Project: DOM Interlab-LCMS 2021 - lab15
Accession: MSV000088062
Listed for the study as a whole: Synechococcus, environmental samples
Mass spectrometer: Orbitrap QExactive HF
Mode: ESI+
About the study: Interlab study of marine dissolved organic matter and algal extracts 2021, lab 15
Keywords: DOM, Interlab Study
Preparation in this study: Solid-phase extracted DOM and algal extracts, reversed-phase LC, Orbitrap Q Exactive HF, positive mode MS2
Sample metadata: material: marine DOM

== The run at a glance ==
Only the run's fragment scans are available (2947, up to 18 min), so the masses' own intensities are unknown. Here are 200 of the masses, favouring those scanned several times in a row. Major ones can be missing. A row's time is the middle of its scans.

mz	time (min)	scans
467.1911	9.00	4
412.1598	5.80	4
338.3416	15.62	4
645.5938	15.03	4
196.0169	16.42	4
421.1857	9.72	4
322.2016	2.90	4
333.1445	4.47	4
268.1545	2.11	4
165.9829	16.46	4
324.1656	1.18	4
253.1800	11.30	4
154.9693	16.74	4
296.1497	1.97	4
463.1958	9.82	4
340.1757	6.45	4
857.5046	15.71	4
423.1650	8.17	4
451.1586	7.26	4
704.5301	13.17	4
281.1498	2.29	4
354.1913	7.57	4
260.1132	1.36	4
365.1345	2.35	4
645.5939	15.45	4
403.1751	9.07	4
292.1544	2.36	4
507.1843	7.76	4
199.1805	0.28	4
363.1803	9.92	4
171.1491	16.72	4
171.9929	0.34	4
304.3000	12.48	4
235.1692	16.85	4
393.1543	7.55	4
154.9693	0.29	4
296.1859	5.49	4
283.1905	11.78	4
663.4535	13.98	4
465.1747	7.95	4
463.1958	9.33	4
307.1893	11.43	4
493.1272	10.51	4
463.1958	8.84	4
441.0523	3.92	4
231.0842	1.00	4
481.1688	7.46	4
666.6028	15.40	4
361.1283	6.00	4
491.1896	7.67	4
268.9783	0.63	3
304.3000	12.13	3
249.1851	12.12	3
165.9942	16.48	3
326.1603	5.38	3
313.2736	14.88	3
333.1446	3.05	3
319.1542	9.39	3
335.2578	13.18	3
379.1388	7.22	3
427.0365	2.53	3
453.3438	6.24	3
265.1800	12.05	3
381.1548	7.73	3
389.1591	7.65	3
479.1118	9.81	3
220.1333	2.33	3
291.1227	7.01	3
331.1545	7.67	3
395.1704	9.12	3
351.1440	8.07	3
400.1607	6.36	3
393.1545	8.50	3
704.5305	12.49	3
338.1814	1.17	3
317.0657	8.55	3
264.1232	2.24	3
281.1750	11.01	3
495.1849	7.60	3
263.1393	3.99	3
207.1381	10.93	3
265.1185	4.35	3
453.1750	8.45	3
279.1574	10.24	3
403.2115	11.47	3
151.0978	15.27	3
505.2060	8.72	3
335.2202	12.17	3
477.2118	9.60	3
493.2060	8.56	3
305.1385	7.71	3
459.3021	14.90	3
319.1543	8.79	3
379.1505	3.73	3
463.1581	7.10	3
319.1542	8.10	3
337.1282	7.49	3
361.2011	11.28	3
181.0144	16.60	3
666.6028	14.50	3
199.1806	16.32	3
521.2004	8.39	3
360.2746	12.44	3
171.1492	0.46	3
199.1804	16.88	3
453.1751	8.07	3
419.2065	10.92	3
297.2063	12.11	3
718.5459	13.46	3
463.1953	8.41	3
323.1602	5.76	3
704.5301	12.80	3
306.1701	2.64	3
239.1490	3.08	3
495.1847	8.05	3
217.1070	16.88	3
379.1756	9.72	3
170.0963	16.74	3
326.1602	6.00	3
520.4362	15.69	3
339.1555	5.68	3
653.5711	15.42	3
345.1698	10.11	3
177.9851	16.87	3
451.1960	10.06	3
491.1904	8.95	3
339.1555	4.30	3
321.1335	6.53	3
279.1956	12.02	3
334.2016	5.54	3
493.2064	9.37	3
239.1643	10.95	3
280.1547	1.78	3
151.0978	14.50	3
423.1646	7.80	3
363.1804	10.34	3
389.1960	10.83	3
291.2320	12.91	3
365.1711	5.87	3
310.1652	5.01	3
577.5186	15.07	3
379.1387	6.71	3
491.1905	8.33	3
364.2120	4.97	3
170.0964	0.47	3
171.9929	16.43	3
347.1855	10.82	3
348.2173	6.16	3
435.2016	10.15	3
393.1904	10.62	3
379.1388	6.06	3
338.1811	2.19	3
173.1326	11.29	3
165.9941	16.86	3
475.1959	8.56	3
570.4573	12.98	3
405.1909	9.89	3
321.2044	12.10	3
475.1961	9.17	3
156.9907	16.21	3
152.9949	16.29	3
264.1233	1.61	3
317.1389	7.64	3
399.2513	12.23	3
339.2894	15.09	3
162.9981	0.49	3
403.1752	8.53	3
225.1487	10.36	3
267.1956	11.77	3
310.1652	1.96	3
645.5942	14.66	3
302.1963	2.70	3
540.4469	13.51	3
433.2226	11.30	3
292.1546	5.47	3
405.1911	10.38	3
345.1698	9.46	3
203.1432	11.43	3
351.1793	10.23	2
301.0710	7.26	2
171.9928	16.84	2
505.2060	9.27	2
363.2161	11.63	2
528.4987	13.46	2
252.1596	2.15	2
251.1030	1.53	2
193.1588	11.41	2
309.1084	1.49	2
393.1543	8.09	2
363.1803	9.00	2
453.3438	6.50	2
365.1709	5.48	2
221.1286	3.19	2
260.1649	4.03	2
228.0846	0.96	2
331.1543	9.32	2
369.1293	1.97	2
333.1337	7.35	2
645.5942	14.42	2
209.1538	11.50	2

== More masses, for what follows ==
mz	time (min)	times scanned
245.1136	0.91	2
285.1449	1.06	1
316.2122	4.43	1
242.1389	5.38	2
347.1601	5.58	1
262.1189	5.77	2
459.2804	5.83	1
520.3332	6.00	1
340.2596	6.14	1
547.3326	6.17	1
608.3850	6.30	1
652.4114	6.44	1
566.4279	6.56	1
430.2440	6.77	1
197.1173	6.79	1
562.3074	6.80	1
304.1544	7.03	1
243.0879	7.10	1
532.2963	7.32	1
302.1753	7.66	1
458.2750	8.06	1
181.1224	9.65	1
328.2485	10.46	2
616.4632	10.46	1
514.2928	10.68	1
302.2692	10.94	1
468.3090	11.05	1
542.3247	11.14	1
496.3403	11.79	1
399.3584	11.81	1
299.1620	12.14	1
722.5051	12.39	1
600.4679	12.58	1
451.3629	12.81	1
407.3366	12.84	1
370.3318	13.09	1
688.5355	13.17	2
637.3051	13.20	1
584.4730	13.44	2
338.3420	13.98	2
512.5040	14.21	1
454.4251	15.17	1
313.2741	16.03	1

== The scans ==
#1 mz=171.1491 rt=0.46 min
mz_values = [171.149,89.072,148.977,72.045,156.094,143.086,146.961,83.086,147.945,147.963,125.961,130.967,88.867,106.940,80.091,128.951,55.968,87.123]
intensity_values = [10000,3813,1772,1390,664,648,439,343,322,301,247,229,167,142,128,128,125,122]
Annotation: Assigned product ions: 89.072 C3H9N2O+, 83.086 C6H11+, 72.045 C3H6NO+. Tentatively 3-Cyclohexyl-1,1-dimethylurea, CN(C)C(=O)NC1CCCCC1 (C9H18N2O, [M+H]+). (p = 0.56).
Chance of each structure for C9H18N2O [M+H]+:
- 3-Cyclohexyl-1,1-dimethylurea, CN(C)C(=O)NC1CCCCC1: 0.56
- other: 0.44

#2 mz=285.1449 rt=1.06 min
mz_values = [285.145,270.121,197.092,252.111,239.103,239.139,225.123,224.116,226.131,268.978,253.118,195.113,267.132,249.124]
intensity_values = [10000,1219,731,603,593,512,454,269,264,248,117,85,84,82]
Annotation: Fragment formulas: 249.124 C13H17N2O3+, 239.139 C12H19N2O3+, 239.103 C11H15N2O4+, 225.123 C11H17N2O3+, 197.092 C9H13N2O3+, 195.113 C10H15N2O2+. Likely Palythene, CC=CNC1=C(OC)C(=NCC(=O)O)CC(O)(CO)C1 (C13H20N2O5, [M+H]+). (p = 0.76).
Chance of each structure for C13H20N2O5 [M+H]+:
- Palythene, CC=CNC1=C(OC)C(=NCC(=O)O)CC(O)(CO)C1: 0.76
- other: 0.24

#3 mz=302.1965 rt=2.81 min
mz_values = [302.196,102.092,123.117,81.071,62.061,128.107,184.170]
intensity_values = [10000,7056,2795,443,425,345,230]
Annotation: Tentatively CC1(C)CC(OC(=O)CCC(=O)O)CC(C)(C)N1CCO (C15H27NO5, [M+H]+). (p = 0.63).
Chance of each structure for C15H27NO5 [M+H]+:
- CC1(C)CC(OC(=O)CCC(=O)O)CC(C)(C)N1CCO: 0.63
- CC1(C)CC(O)CC(C)(C)N1CCOC(=O)CCC(=O)O: 0.05
- CCON1C(C)(C)CC(OC(=O)CCC(=O)O)CC1(C)C: 0.04
- CC(O)N1C(C)(C)CC(OC(=O)CCC(=O)O)CC1(C)C: 0.03
- other: 0.25

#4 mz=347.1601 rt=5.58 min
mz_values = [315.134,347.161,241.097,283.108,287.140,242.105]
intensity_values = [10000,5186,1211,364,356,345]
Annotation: Assigned ions: 315.134 C17H19N2O4+, 241.097 C14H13N2O2+. Tentatively COc1cc(-c2nc3c(n2O)C(=O)CC(C)(C)C3)cc(OC)c1OC or a related isomer (C18H22N2O5, [M+H]+). (p = 0.52)

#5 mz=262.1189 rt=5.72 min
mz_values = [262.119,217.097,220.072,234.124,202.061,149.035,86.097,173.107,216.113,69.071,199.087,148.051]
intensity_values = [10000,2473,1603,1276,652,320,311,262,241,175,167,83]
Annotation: Peaks explained: 234.124 C12H16N3O2+, 220.072 C10H10N3O3+, 217.097 C12H13N2O2+, 202.061 C10H8N3O2+, 149.035 C7H5N2O2+, 86.097 C5H12N+. Neutral formula C13H15N3O3 ([M+H]+); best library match Imazapyr, SMILES CC(C)C1(C)N=C(c2ncccc2C(=O)O)NC1=O.

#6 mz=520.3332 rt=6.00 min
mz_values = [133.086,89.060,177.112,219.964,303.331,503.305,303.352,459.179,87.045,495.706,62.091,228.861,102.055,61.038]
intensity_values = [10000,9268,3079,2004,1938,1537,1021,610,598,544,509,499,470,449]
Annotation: Fragments: 177.112 C8H17O4+, 133.086 C6H13O3+, 89.060 C4H9O2+. C22H46O12, seen as [M+NH4]+; assigned to undecaethylene glycol, OCCOCCOCCOCCOCCOCCOCCOCCOCCOCCOCCO. (p = 0.92). Likely class: Organooxygen compounds.
Chance of each structure for C22H46O12 [M+NH4]+:
- undecaethylene glycol, OCCOCCOCCOCCOCCOCCOCCOCCOCCOCCOCCO: 0.92
- other: 0.08

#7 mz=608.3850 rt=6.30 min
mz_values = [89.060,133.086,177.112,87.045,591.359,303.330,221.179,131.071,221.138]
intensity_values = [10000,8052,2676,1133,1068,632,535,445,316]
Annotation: Assigned ions: 133.086 C6H13O3+, 89.060 C4H9O2+. Level 3: C26H54O14 | [M+NH4]+ | HO-PEG13-OH or isomer | O(CCOCCOCCOCCO)CCOCCOCCOCCOCCOCCOCCOCCOCCO

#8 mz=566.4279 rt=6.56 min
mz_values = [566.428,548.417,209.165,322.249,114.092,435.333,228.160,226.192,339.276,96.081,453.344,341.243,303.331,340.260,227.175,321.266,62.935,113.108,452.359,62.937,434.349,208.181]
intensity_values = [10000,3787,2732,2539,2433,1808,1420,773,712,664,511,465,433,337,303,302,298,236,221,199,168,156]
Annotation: Peaks explained: 548.417 C30H54N5O4+, 209.165 C12H21N2O+. Tentatively O=C1CCCCCNC(=O)CCCCCNC(=O)CCCCCNC(=O)CCCCCNC(=O)CCCCCN1 (C30H55N5O5, [M+H]+). (p = 0.58).
Chance of each structure for C30H55N5O5 [M+H]+:
- O=C1CCCCCNC(=O)CCCCCNC(=O)CCCCCNC(=O)CCCCCNC(=O)CCCCCN1: 0.58
- other: 0.42

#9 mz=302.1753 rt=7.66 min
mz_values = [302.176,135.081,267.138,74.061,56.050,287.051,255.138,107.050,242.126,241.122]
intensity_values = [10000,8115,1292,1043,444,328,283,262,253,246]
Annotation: Likely 4-[2-[4-(3-amino-2-hydroxypropoxy)phenyl]propan-2-yl]phenol, CC(C)(c1ccc(O)cc1)c1ccc(OCC(O)CN)cc1 (C18H23NO3, [M+H]+). (p = 0.72). Likely class: Benzene and substituted derivatives.
Chance of each structure for C18H23NO3 [M+H]+:
- 4-[2-[4-(3-amino-2-hydroxypropoxy)phenyl]propan-2-yl]phenol, CC(C)(c1ccc(O)cc1)c1ccc(OCC(O)CN)cc1: 0.72
- other: 0.28

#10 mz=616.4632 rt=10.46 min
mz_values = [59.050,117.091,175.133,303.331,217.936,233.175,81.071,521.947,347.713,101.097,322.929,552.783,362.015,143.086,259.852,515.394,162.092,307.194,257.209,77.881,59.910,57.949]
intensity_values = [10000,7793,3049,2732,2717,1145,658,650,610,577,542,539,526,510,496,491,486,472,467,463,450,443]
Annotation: Fragments: 175.133 C9H19O3+, 117.091 C6H13O2+, 59.050 C3H7O+. Likely PPG (10), CC(O)COC(C)COC(C)COC(C)COC(C)COC(C)COC(C)COC(C)COC(C)COC(C)CO (C30H62O11, [M+NH4]+). (p = 0.76).
Chance of each structure for C30H62O11 [M+NH4]+:
- PPG (10), CC(O)COC(C)COC(C)COC(C)COC(C)COC(C)COC(C)COC(C)COC(C)COC(C)CO: 0.76
- CC(O)COC(C)COC(C)COC(C)COC(C)COCC(C)OCC(C)OCC(C)OCC(C)OCC(C)O: 0.06
- other: 0.18

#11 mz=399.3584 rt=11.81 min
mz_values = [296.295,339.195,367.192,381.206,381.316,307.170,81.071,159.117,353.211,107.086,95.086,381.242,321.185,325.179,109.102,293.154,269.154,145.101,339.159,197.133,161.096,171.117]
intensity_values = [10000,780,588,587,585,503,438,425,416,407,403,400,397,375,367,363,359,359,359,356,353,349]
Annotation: Peaks explained: 296.295 C19H38NO+, 159.117 C12H15+, 107.086 C8H11+, 81.071 C6H9+. Tentatively pendecamaine, CCCCCCCCCCCCCCCC(=O)NCCC[N+](C)(C)CC(=O)[O-] or a related isomer (C23H46N2O3, [M+H]+). (p = 0.58) Likely class: Carboxylic acids and derivatives.

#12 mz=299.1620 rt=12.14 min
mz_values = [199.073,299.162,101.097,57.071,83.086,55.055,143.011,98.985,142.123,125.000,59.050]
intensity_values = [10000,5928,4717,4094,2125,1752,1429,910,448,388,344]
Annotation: C12H27O6P, seen as [M+H]+. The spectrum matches Bis(2-butoxyethyl) hydrogen phosphate, CCCCOCCOP(=O)(O)OCCOCCCC (MSI level 2).

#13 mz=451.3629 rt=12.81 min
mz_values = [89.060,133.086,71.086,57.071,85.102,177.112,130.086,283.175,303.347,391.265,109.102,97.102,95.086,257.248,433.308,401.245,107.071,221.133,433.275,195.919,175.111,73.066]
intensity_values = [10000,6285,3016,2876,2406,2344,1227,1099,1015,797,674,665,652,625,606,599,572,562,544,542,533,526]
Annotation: Fragment formulas: 71.086 C5H11+, 57.071 C4H9+. Tentatively Hexaethylene glycol monododecyl ether, CCCCCCCCCCCCOCCOCCOCCOCCOCCOCCO or a related isomer (C24H50O7, [M+H]+). (p = 0.52) Likely class: Organooxygen compounds.

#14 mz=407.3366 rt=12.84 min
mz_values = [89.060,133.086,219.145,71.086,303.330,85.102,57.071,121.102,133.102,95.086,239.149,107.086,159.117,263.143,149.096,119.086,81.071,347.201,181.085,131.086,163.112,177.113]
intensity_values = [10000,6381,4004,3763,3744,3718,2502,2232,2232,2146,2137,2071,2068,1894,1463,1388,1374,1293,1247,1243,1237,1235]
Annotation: Peaks explained: 85.102 C6H13+, 71.086 C5H11+. Likely Laureth-5, CCCCCCCCCCCCOCCOCCOCCOCCOCCO or a close isomer (C22H46O6, [M+H]+). (p = 0.81). Likely class: Organooxygen compounds.
Chance of each structure for C22H46O6 [M+H]+:
- Laureth-5, CCCCCCCCCCCCOCCOCCOCCOCCOCCO: 0.50
- CCCCCCC(C)CCCCOCCOCCOCCOCCOCCO: 0.05
- other: 0.45

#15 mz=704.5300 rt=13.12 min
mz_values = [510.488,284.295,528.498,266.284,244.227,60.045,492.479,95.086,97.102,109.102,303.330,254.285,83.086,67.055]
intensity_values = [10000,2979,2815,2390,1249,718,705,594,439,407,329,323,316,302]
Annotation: Fragments: 510.488 C32H64NO3+, 266.284 C18H36N+, 244.227 C14H30NO2+, 60.045 C2H6NO+. Tentatively Alpha-Galactouronosylceramide II, CCCCCCCCCCCCCCCC(O)C(COC1OC(C(=O)O)C(O)C(O)C1O)NC(=O)C(O)CCCCCCCCCCCC or a related isomer (C38H73NO10, [M+H]+). (p = 0.69) Likely class: Sphingolipids.

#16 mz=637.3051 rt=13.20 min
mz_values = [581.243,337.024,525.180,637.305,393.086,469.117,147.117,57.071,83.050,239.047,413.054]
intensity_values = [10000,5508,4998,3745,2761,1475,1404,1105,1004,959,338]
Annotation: Assigned ions: 581.243 C29H43O8P2+, 337.024 C11H15O8P2+. Tentatively CC(C)(C)c1ccc(OP2(=O)OCC3(CO2)COP(=O)(Oc2ccc(C(C)(C)C)cc2C(C)(C)C)OC3)c(C(C)(C)C)c1 (C33H50O8P2, [M+H]+). (p = 0.65). Likely class: Organic phosphoric acids and derivatives.
Chance of each structure for C33H50O8P2 [M+H]+:
- CC(C)(C)c1ccc(OP2(=O)OCC3(CO2)COP(=O)(Oc2ccc(C(C)(C)C)cc2C(C)(C)C)OC3)c(C(C)(C)C)c1: 0.65
- other: 0.35

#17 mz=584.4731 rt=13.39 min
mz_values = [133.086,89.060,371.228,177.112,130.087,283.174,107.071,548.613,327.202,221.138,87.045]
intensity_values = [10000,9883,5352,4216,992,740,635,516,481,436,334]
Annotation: Fragment formulas: 133.086 C6H13O3+, 89.060 C4H9O2+. Tentatively CCCCCCCCCCCCCCOCCOCCOCCOCCOCCOCCOCCOCCO or a related isomer (C30H62O9, [M+NH4]+). (p = 0.59) Likely class: Organooxygen compounds.

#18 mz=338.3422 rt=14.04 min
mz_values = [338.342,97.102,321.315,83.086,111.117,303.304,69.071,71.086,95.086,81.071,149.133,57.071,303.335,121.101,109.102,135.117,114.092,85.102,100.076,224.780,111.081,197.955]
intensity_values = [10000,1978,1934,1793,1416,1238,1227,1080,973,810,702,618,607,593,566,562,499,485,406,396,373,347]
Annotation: Peaks explained: 321.315 C22H41O+, 97.102 C7H13+, 83.086 C6H11+. Lipid FA 22:1 amide (C22H43NO, [M+H]+); chains and positions are not fixed. (p = 0.96)

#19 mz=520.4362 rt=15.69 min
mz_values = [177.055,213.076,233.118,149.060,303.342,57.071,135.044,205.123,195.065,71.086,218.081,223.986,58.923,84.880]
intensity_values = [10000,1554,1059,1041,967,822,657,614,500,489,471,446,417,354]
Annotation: Fragments: 233.118 C14H17O3+, 205.123 C13H17O2+, 177.055 C10H9O3+, 149.060 C9H9O2+, 135.044 C8H7O2+, 57.071 C4H9+. Tentatively Docosyl trans-ferulate, CCCCCCCCCCCCCCCCCCCCCCOC(=O)C=Cc1ccc(O)c(OC)c1 or a related isomer (C32H54O4, [M+NH4]+). (p = 0.51)

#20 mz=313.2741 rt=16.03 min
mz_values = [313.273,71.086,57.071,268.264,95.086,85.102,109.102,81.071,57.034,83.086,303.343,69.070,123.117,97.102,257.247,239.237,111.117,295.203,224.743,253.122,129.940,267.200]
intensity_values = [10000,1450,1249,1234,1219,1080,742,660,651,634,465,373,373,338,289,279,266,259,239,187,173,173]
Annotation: Fragments: 109.102 C8H13+, 95.086 C7H11+, 85.102 C6H13+, 81.071 C6H9+, 71.086 C5H11+, 57.071 C4H9+. A weak lead: MG 16:0, C19H38O4, [M+H-H2O]+. (p = 0.69)

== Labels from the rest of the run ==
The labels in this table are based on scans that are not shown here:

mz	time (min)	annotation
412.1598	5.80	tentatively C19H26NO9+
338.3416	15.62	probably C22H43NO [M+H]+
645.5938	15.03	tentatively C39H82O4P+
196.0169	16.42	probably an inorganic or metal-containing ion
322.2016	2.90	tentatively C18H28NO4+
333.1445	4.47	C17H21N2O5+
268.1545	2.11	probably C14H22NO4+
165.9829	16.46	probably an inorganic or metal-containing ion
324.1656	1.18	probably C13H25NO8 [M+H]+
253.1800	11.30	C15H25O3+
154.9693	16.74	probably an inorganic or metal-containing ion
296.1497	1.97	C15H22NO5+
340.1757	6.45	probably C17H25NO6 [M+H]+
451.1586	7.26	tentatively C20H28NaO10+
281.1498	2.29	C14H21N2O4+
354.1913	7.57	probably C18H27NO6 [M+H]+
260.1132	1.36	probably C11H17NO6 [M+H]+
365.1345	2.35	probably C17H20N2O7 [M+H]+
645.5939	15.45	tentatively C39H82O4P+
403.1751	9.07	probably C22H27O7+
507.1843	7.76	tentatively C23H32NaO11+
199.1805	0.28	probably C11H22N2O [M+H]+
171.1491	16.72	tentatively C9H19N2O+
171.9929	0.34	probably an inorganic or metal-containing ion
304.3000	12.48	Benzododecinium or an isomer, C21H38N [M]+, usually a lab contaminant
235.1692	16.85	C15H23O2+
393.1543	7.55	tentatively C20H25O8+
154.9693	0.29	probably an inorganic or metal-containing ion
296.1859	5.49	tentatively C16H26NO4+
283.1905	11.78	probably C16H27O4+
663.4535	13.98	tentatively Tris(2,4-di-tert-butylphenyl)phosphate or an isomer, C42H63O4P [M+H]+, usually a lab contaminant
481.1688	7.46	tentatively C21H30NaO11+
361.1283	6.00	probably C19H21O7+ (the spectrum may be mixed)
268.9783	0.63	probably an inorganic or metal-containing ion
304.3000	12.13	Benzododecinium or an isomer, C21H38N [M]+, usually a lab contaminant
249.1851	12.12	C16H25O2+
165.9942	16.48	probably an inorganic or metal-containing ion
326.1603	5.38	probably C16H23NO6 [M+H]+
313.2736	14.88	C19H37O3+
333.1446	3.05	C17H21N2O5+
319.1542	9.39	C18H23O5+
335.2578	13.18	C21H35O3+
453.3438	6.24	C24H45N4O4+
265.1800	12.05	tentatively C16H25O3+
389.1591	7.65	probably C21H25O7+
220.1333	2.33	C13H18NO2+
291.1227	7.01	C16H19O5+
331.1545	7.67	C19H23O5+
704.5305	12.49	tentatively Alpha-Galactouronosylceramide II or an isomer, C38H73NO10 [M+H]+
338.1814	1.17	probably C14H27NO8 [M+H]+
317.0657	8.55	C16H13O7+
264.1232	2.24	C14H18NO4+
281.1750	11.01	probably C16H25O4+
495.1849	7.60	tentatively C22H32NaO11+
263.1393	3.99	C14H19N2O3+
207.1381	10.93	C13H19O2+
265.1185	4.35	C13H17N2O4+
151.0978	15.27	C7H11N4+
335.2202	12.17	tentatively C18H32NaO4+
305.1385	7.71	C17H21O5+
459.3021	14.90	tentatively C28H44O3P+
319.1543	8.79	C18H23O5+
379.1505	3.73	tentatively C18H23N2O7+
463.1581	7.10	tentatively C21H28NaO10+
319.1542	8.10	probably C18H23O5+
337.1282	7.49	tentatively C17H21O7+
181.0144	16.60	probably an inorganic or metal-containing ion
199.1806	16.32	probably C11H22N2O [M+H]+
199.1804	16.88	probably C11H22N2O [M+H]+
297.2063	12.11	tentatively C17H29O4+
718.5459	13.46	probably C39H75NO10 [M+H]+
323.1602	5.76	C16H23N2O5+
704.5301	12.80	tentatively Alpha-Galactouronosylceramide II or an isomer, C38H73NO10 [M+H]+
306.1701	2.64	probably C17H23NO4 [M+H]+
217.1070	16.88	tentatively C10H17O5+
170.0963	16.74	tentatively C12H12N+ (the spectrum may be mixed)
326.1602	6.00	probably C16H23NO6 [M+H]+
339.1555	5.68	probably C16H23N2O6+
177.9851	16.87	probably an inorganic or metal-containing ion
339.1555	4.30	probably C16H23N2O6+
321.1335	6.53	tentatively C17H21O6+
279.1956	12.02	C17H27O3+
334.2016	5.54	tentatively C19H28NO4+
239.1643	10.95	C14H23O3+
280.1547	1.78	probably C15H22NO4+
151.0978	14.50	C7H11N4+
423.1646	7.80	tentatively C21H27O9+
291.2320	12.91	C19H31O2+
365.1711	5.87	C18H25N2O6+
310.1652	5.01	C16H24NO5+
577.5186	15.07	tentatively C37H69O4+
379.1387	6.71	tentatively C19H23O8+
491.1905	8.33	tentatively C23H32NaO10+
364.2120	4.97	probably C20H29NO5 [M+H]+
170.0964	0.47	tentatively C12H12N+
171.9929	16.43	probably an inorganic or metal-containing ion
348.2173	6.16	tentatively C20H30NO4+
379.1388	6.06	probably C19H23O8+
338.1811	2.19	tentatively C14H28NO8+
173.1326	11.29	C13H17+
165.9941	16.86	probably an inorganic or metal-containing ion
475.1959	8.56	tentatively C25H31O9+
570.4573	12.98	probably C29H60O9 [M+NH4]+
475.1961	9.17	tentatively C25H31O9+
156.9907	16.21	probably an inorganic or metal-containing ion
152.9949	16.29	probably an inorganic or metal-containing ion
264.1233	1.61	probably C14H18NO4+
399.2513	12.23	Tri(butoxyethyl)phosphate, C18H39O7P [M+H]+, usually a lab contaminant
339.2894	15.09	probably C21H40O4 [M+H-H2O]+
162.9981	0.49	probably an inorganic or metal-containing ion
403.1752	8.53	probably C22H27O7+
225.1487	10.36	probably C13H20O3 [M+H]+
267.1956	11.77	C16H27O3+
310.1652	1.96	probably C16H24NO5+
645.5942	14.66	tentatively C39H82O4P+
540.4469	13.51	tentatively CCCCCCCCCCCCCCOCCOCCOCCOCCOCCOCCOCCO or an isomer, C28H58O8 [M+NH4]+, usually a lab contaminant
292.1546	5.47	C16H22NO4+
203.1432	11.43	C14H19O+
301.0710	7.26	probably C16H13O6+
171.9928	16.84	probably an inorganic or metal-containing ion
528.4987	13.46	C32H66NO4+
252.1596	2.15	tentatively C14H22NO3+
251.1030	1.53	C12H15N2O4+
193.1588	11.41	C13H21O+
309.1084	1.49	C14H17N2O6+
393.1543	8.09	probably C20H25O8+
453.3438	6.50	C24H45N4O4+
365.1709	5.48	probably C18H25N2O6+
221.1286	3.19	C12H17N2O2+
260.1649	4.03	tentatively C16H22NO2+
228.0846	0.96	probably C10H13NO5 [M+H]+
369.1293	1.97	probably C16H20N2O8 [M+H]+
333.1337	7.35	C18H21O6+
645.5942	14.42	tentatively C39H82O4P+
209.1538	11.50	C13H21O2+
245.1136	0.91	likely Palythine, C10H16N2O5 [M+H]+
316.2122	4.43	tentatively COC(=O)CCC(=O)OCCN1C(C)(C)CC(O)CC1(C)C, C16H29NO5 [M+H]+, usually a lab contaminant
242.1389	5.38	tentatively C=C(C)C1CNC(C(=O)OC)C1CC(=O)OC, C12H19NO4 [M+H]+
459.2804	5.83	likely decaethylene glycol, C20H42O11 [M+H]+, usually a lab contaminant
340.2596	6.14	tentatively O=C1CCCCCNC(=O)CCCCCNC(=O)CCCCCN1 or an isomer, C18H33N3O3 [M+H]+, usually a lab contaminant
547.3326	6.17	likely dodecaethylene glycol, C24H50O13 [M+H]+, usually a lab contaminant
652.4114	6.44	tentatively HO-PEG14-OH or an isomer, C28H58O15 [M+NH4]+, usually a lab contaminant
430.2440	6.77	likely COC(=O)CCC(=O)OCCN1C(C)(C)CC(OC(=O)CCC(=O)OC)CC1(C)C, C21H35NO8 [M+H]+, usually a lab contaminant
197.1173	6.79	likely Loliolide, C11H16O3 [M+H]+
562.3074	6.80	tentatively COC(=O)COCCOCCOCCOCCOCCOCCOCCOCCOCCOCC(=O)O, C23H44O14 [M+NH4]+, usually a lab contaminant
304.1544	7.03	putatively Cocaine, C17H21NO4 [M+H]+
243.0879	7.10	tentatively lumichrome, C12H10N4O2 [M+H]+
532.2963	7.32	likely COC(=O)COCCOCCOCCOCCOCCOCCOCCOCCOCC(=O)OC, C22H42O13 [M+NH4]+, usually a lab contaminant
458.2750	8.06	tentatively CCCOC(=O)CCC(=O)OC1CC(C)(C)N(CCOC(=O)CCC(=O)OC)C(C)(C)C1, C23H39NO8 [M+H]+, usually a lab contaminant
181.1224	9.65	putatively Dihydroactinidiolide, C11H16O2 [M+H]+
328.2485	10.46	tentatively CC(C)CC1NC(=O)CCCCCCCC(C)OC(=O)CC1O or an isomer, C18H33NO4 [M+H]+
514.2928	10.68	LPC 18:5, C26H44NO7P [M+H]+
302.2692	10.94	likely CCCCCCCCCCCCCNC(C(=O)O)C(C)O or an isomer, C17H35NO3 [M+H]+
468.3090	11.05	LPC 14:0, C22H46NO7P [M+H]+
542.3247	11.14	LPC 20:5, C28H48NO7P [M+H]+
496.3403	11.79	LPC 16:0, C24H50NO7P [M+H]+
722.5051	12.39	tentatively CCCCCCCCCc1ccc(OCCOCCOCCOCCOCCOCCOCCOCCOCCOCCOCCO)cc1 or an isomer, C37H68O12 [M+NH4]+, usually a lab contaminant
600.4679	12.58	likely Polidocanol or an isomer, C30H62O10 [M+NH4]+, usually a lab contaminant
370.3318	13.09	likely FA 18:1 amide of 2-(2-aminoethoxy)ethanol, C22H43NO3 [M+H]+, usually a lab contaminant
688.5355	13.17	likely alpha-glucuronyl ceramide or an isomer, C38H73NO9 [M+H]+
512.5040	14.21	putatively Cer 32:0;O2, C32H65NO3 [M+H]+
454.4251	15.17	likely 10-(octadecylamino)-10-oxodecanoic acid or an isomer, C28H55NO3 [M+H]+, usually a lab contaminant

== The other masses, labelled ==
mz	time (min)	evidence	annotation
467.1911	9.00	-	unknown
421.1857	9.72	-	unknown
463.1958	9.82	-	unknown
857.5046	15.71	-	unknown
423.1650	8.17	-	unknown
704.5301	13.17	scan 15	tentatively Alpha-Galactouronosylceramide II or an isomer, C38H73NO10 [M+H]+
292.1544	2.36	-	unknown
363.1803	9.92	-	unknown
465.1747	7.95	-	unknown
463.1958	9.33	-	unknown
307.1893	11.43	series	probably an ethoxylated polymer, one of a series 44.026 Da apart in neutral mass
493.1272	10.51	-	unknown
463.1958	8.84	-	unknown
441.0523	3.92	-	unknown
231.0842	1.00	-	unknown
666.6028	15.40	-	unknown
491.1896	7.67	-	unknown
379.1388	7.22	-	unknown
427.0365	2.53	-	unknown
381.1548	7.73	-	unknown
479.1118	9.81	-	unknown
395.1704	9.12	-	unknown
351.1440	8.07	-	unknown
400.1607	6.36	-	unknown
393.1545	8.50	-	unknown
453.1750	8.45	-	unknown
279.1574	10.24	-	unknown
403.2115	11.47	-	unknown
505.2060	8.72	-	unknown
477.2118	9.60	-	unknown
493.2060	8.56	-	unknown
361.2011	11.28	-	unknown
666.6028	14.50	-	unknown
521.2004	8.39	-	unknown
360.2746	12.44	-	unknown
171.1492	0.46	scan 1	tentatively 3-Cyclohexyl-1,1-dimethylurea, C9H18N2O [M+H]+
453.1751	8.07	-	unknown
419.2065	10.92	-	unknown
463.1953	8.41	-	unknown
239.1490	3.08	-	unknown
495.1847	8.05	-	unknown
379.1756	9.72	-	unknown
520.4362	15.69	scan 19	tentatively Docosyl trans-ferulate or an isomer, C32H54O4 [M+NH4]+
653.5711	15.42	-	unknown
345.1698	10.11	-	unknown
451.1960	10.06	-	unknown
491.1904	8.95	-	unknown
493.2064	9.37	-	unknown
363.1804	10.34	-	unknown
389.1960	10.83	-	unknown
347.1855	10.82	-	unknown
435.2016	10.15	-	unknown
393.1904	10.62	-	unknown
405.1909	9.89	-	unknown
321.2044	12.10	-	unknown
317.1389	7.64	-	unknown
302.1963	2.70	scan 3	tentatively CC1(C)CC(OC(=O)CCC(=O)O)CC(C)(C)N1CCO, C15H27NO5 [M+H]+, usually a lab contaminant
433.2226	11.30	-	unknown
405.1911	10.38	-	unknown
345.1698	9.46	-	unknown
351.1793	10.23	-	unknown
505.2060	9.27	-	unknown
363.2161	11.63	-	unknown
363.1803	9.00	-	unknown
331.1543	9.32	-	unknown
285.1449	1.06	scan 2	likely Palythene, C13H20N2O5 [M+H]+
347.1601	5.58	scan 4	tentatively COc1cc(-c2nc3c(n2O)C(=O)CC(C)(C)C3)cc(OC)c1OC or an isomer, C18H22N2O5 [M+H]+
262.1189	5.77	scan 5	putatively Imazapyr, C13H15N3O3 [M+H]+
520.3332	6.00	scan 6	undecaethylene glycol, C22H46O12 [M+NH4]+, usually a lab contaminant
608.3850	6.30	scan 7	tentatively HO-PEG13-OH or an isomer, C26H54O14 [M+NH4]+, usually a lab contaminant
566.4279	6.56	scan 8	tentatively O=C1CCCCCNC(=O)CCCCCNC(=O)CCCCCNC(=O)CCCCCNC(=O)CCCCCN1, C30H55N5O5 [M+H]+, usually a lab contaminant
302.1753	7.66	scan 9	likely 4-[2-[4-(3-amino-2-hydroxypropoxy)phenyl]propan-2-yl]phenol, C18H23NO3 [M+H]+, usually a lab contaminant
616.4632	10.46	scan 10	likely PPG (10), C30H62O11 [M+NH4]+, usually a lab contaminant
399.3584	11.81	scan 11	tentatively pendecamaine or an isomer, C23H46N2O3 [M+H]+, usually a lab contaminant
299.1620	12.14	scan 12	putatively Bis(2-butoxyethyl) hydrogen phosphate, C12H27O6P [M+H]+, usually a lab contaminant
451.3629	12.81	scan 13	tentatively Hexaethylene glycol monododecyl ether or an isomer, C24H50O7 [M+H]+, usually a lab contaminant
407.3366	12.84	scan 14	likely Laureth-5 or an isomer, C22H46O6 [M+H]+, usually a lab contaminant
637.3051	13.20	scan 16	tentatively CC(C)(C)c1ccc(OP2(=O)OCC3(CO2)COP(=O)(Oc2ccc(C(C)(C)C)cc2C(C)(C)C)OC3)c(C(C)(C)C)c1, C33H50O8P2 [M+H]+, usually a lab contaminant
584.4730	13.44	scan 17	tentatively CCCCCCCCCCCCCCOCCOCCOCCOCCOCCOCCOCCOCCO or an isomer, C30H62O9 [M+NH4]+, usually a lab contaminant
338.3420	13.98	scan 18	FA 22:1 amide, C22H43NO [M+H]+, usually a lab contaminant
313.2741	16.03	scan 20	tentatively MG 16:0, C19H38O4 [M+H-H2O]+

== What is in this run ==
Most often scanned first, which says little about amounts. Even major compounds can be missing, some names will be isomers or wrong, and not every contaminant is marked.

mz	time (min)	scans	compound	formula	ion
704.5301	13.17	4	tentatively Alpha-Galactouronosylceramide II or an isomer	C38H73NO10	[M+H]+
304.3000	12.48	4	Benzododecinium or an isomer, usually a lab contaminant	C21H38N	[M]+
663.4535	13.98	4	tentatively Tris(2,4-di-tert-butylphenyl)phosphate or an isomer, usually a lab contaminant	C42H63O4P	[M+H]+
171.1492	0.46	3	tentatively 3-Cyclohexyl-1,1-dimethylurea	C9H18N2O	[M+H]+
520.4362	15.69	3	tentatively Docosyl trans-ferulate or an isomer	C32H54O4	[M+NH4]+
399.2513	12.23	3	Tri(butoxyethyl)phosphate, usually a lab contaminant	C18H39O7P	[M+H]+
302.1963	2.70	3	tentatively CC1(C)CC(OC(=O)CCC(=O)O)CC(C)(C)N1CCO, usually a lab contaminant	C15H27NO5	[M+H]+
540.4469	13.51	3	tentatively CCCCCCCCCCCCCCOCCOCCOCCOCCOCCOCCOCCO or an isomer, usually a lab contaminant	C28H58O8	[M+NH4]+
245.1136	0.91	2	likely Palythine	C10H16N2O5	[M+H]+
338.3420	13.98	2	FA 22:1 amide, usually a lab contaminant	C22H43NO	[M+H]+
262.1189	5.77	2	putatively Imazapyr	C13H15N3O3	[M+H]+
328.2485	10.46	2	tentatively CC(C)CC1NC(=O)CCCCCCCC(C)OC(=O)CC1O or an isomer	C18H33NO4	[M+H]+
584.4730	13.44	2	tentatively CCCCCCCCCCCCCCOCCOCCOCCOCCOCCOCCOCCOCCO or an isomer, usually a lab contaminant	C30H62O9	[M+NH4]+
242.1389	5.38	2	tentatively C=C(C)C1CNC(C(=O)OC)C1CC(=O)OC	C12H19NO4	[M+H]+
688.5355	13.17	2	likely alpha-glucuronyl ceramide or an isomer	C38H73NO9	[M+H]+
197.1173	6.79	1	likely Loliolide	C11H16O3	[M+H]+
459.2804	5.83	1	likely decaethylene glycol, usually a lab contaminant	C20H42O11	[M+H]+
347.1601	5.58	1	tentatively COc1cc(-c2nc3c(n2O)C(=O)CC(C)(C)C3)cc(OC)c1OC or an isomer	C18H22N2O5	[M+H]+
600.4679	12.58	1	likely Polidocanol or an isomer, usually a lab contaminant	C30H62O10	[M+NH4]+
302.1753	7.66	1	likely 4-[2-[4-(3-amino-2-hydroxypropoxy)phenyl]propan-2-yl]phenol, usually a lab contaminant	C18H23NO3	[M+H]+
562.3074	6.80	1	tentatively COC(=O)COCCOCCOCCOCCOCCOCCOCCOCCOCCOCC(=O)O, usually a lab contaminant	C23H44O14	[M+NH4]+
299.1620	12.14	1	putatively Bis(2-butoxyethyl) hydrogen phosphate, usually a lab contaminant	C12H27O6P	[M+H]+
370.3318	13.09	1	likely FA 18:1 amide of 2-(2-aminoethoxy)ethanol, usually a lab contaminant	C22H43NO3	[M+H]+
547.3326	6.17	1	likely dodecaethylene glycol, usually a lab contaminant	C24H50O13	[M+H]+
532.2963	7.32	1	likely COC(=O)COCCOCCOCCOCCOCCOCCOCCOCCOCC(=O)OC, usually a lab contaminant	C22H42O13	[M+NH4]+
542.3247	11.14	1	LPC 20:5	C28H48NO7P	[M+H]+
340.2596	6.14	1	tentatively O=C1CCCCCNC(=O)CCCCCNC(=O)CCCCCN1 or an isomer, usually a lab contaminant	C18H33N3O3	[M+H]+
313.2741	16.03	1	tentatively MG 16:0	C19H38O4	[M+H-H2O]+
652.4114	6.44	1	tentatively HO-PEG14-OH or an isomer, usually a lab contaminant	C28H58O15	[M+NH4]+
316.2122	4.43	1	tentatively COC(=O)CCC(=O)OCCN1C(C)(C)CC(O)CC1(C)C, usually a lab contaminant	C16H29NO5	[M+H]+
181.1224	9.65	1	putatively Dihydroactinidiolide	C11H16O2	[M+H]+
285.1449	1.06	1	likely Palythene	C13H20N2O5	[M+H]+
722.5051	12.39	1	tentatively CCCCCCCCCc1ccc(OCCOCCOCCOCCOCCOCCOCCOCCOCCOCCOCCO)cc1 or an isomer, usually a lab contaminant	C37H68O12	[M+NH4]+
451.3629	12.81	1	tentatively Hexaethylene glycol monododecyl ether or an isomer, usually a lab contaminant	C24H50O7	[M+H]+
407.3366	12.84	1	likely Laureth-5 or an isomer, usually a lab contaminant	C22H46O6	[M+H]+
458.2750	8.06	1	tentatively CCCOC(=O)CCC(=O)OC1CC(C)(C)N(CCOC(=O)CCC(=O)OC)C(C)(C)C1, usually a lab contaminant	C23H39NO8	[M+H]+
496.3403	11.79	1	LPC 16:0	C24H50NO7P	[M+H]+
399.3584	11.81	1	tentatively pendecamaine or an isomer, usually a lab contaminant	C23H46N2O3	[M+H]+
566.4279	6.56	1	tentatively O=C1CCCCCNC(=O)CCCCCNC(=O)CCCCCNC(=O)CCCCCNC(=O)CCCCCN1, usually a lab contaminant	C30H55N5O5	[M+H]+
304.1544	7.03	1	putatively Cocaine	C17H21NO4	[M+H]+
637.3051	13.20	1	tentatively CC(C)(C)c1ccc(OP2(=O)OCC3(CO2)COP(=O)(Oc2ccc(C(C)(C)C)cc2C(C)(C)C)OC3)c(C(C)(C)C)c1, usually a lab contaminant	C33H50O8P2	[M+H]+
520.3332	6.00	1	undecaethylene glycol, usually a lab contaminant	C22H46O12	[M+NH4]+
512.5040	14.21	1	putatively Cer 32:0;O2	C32H65NO3	[M+H]+
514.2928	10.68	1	LPC 18:5	C26H44NO7P	[M+H]+
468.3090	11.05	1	LPC 14:0	C22H46NO7P	[M+H]+
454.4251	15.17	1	likely 10-(octadecylamino)-10-oxodecanoic acid or an isomer, usually a lab contaminant	C28H55NO3	[M+H]+
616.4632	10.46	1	likely PPG (10), usually a lab contaminant	C30H62O11	[M+NH4]+
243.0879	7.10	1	tentatively lumichrome	C12H10N4O2	[M+H]+
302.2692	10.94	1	likely CCCCCCCCCCCCCNC(C(=O)O)C(C)O or an isomer	C17H35NO3	[M+H]+
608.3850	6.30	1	tentatively HO-PEG13-OH or an isomer, usually a lab contaminant	C26H54O14	[M+NH4]+
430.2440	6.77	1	likely COC(=O)CCC(=O)OCCN1C(C)(C)CC(OC(=O)CCC(=O)OC)CC1(C)C, usually a lab contaminant	C21H35NO8	[M+H]+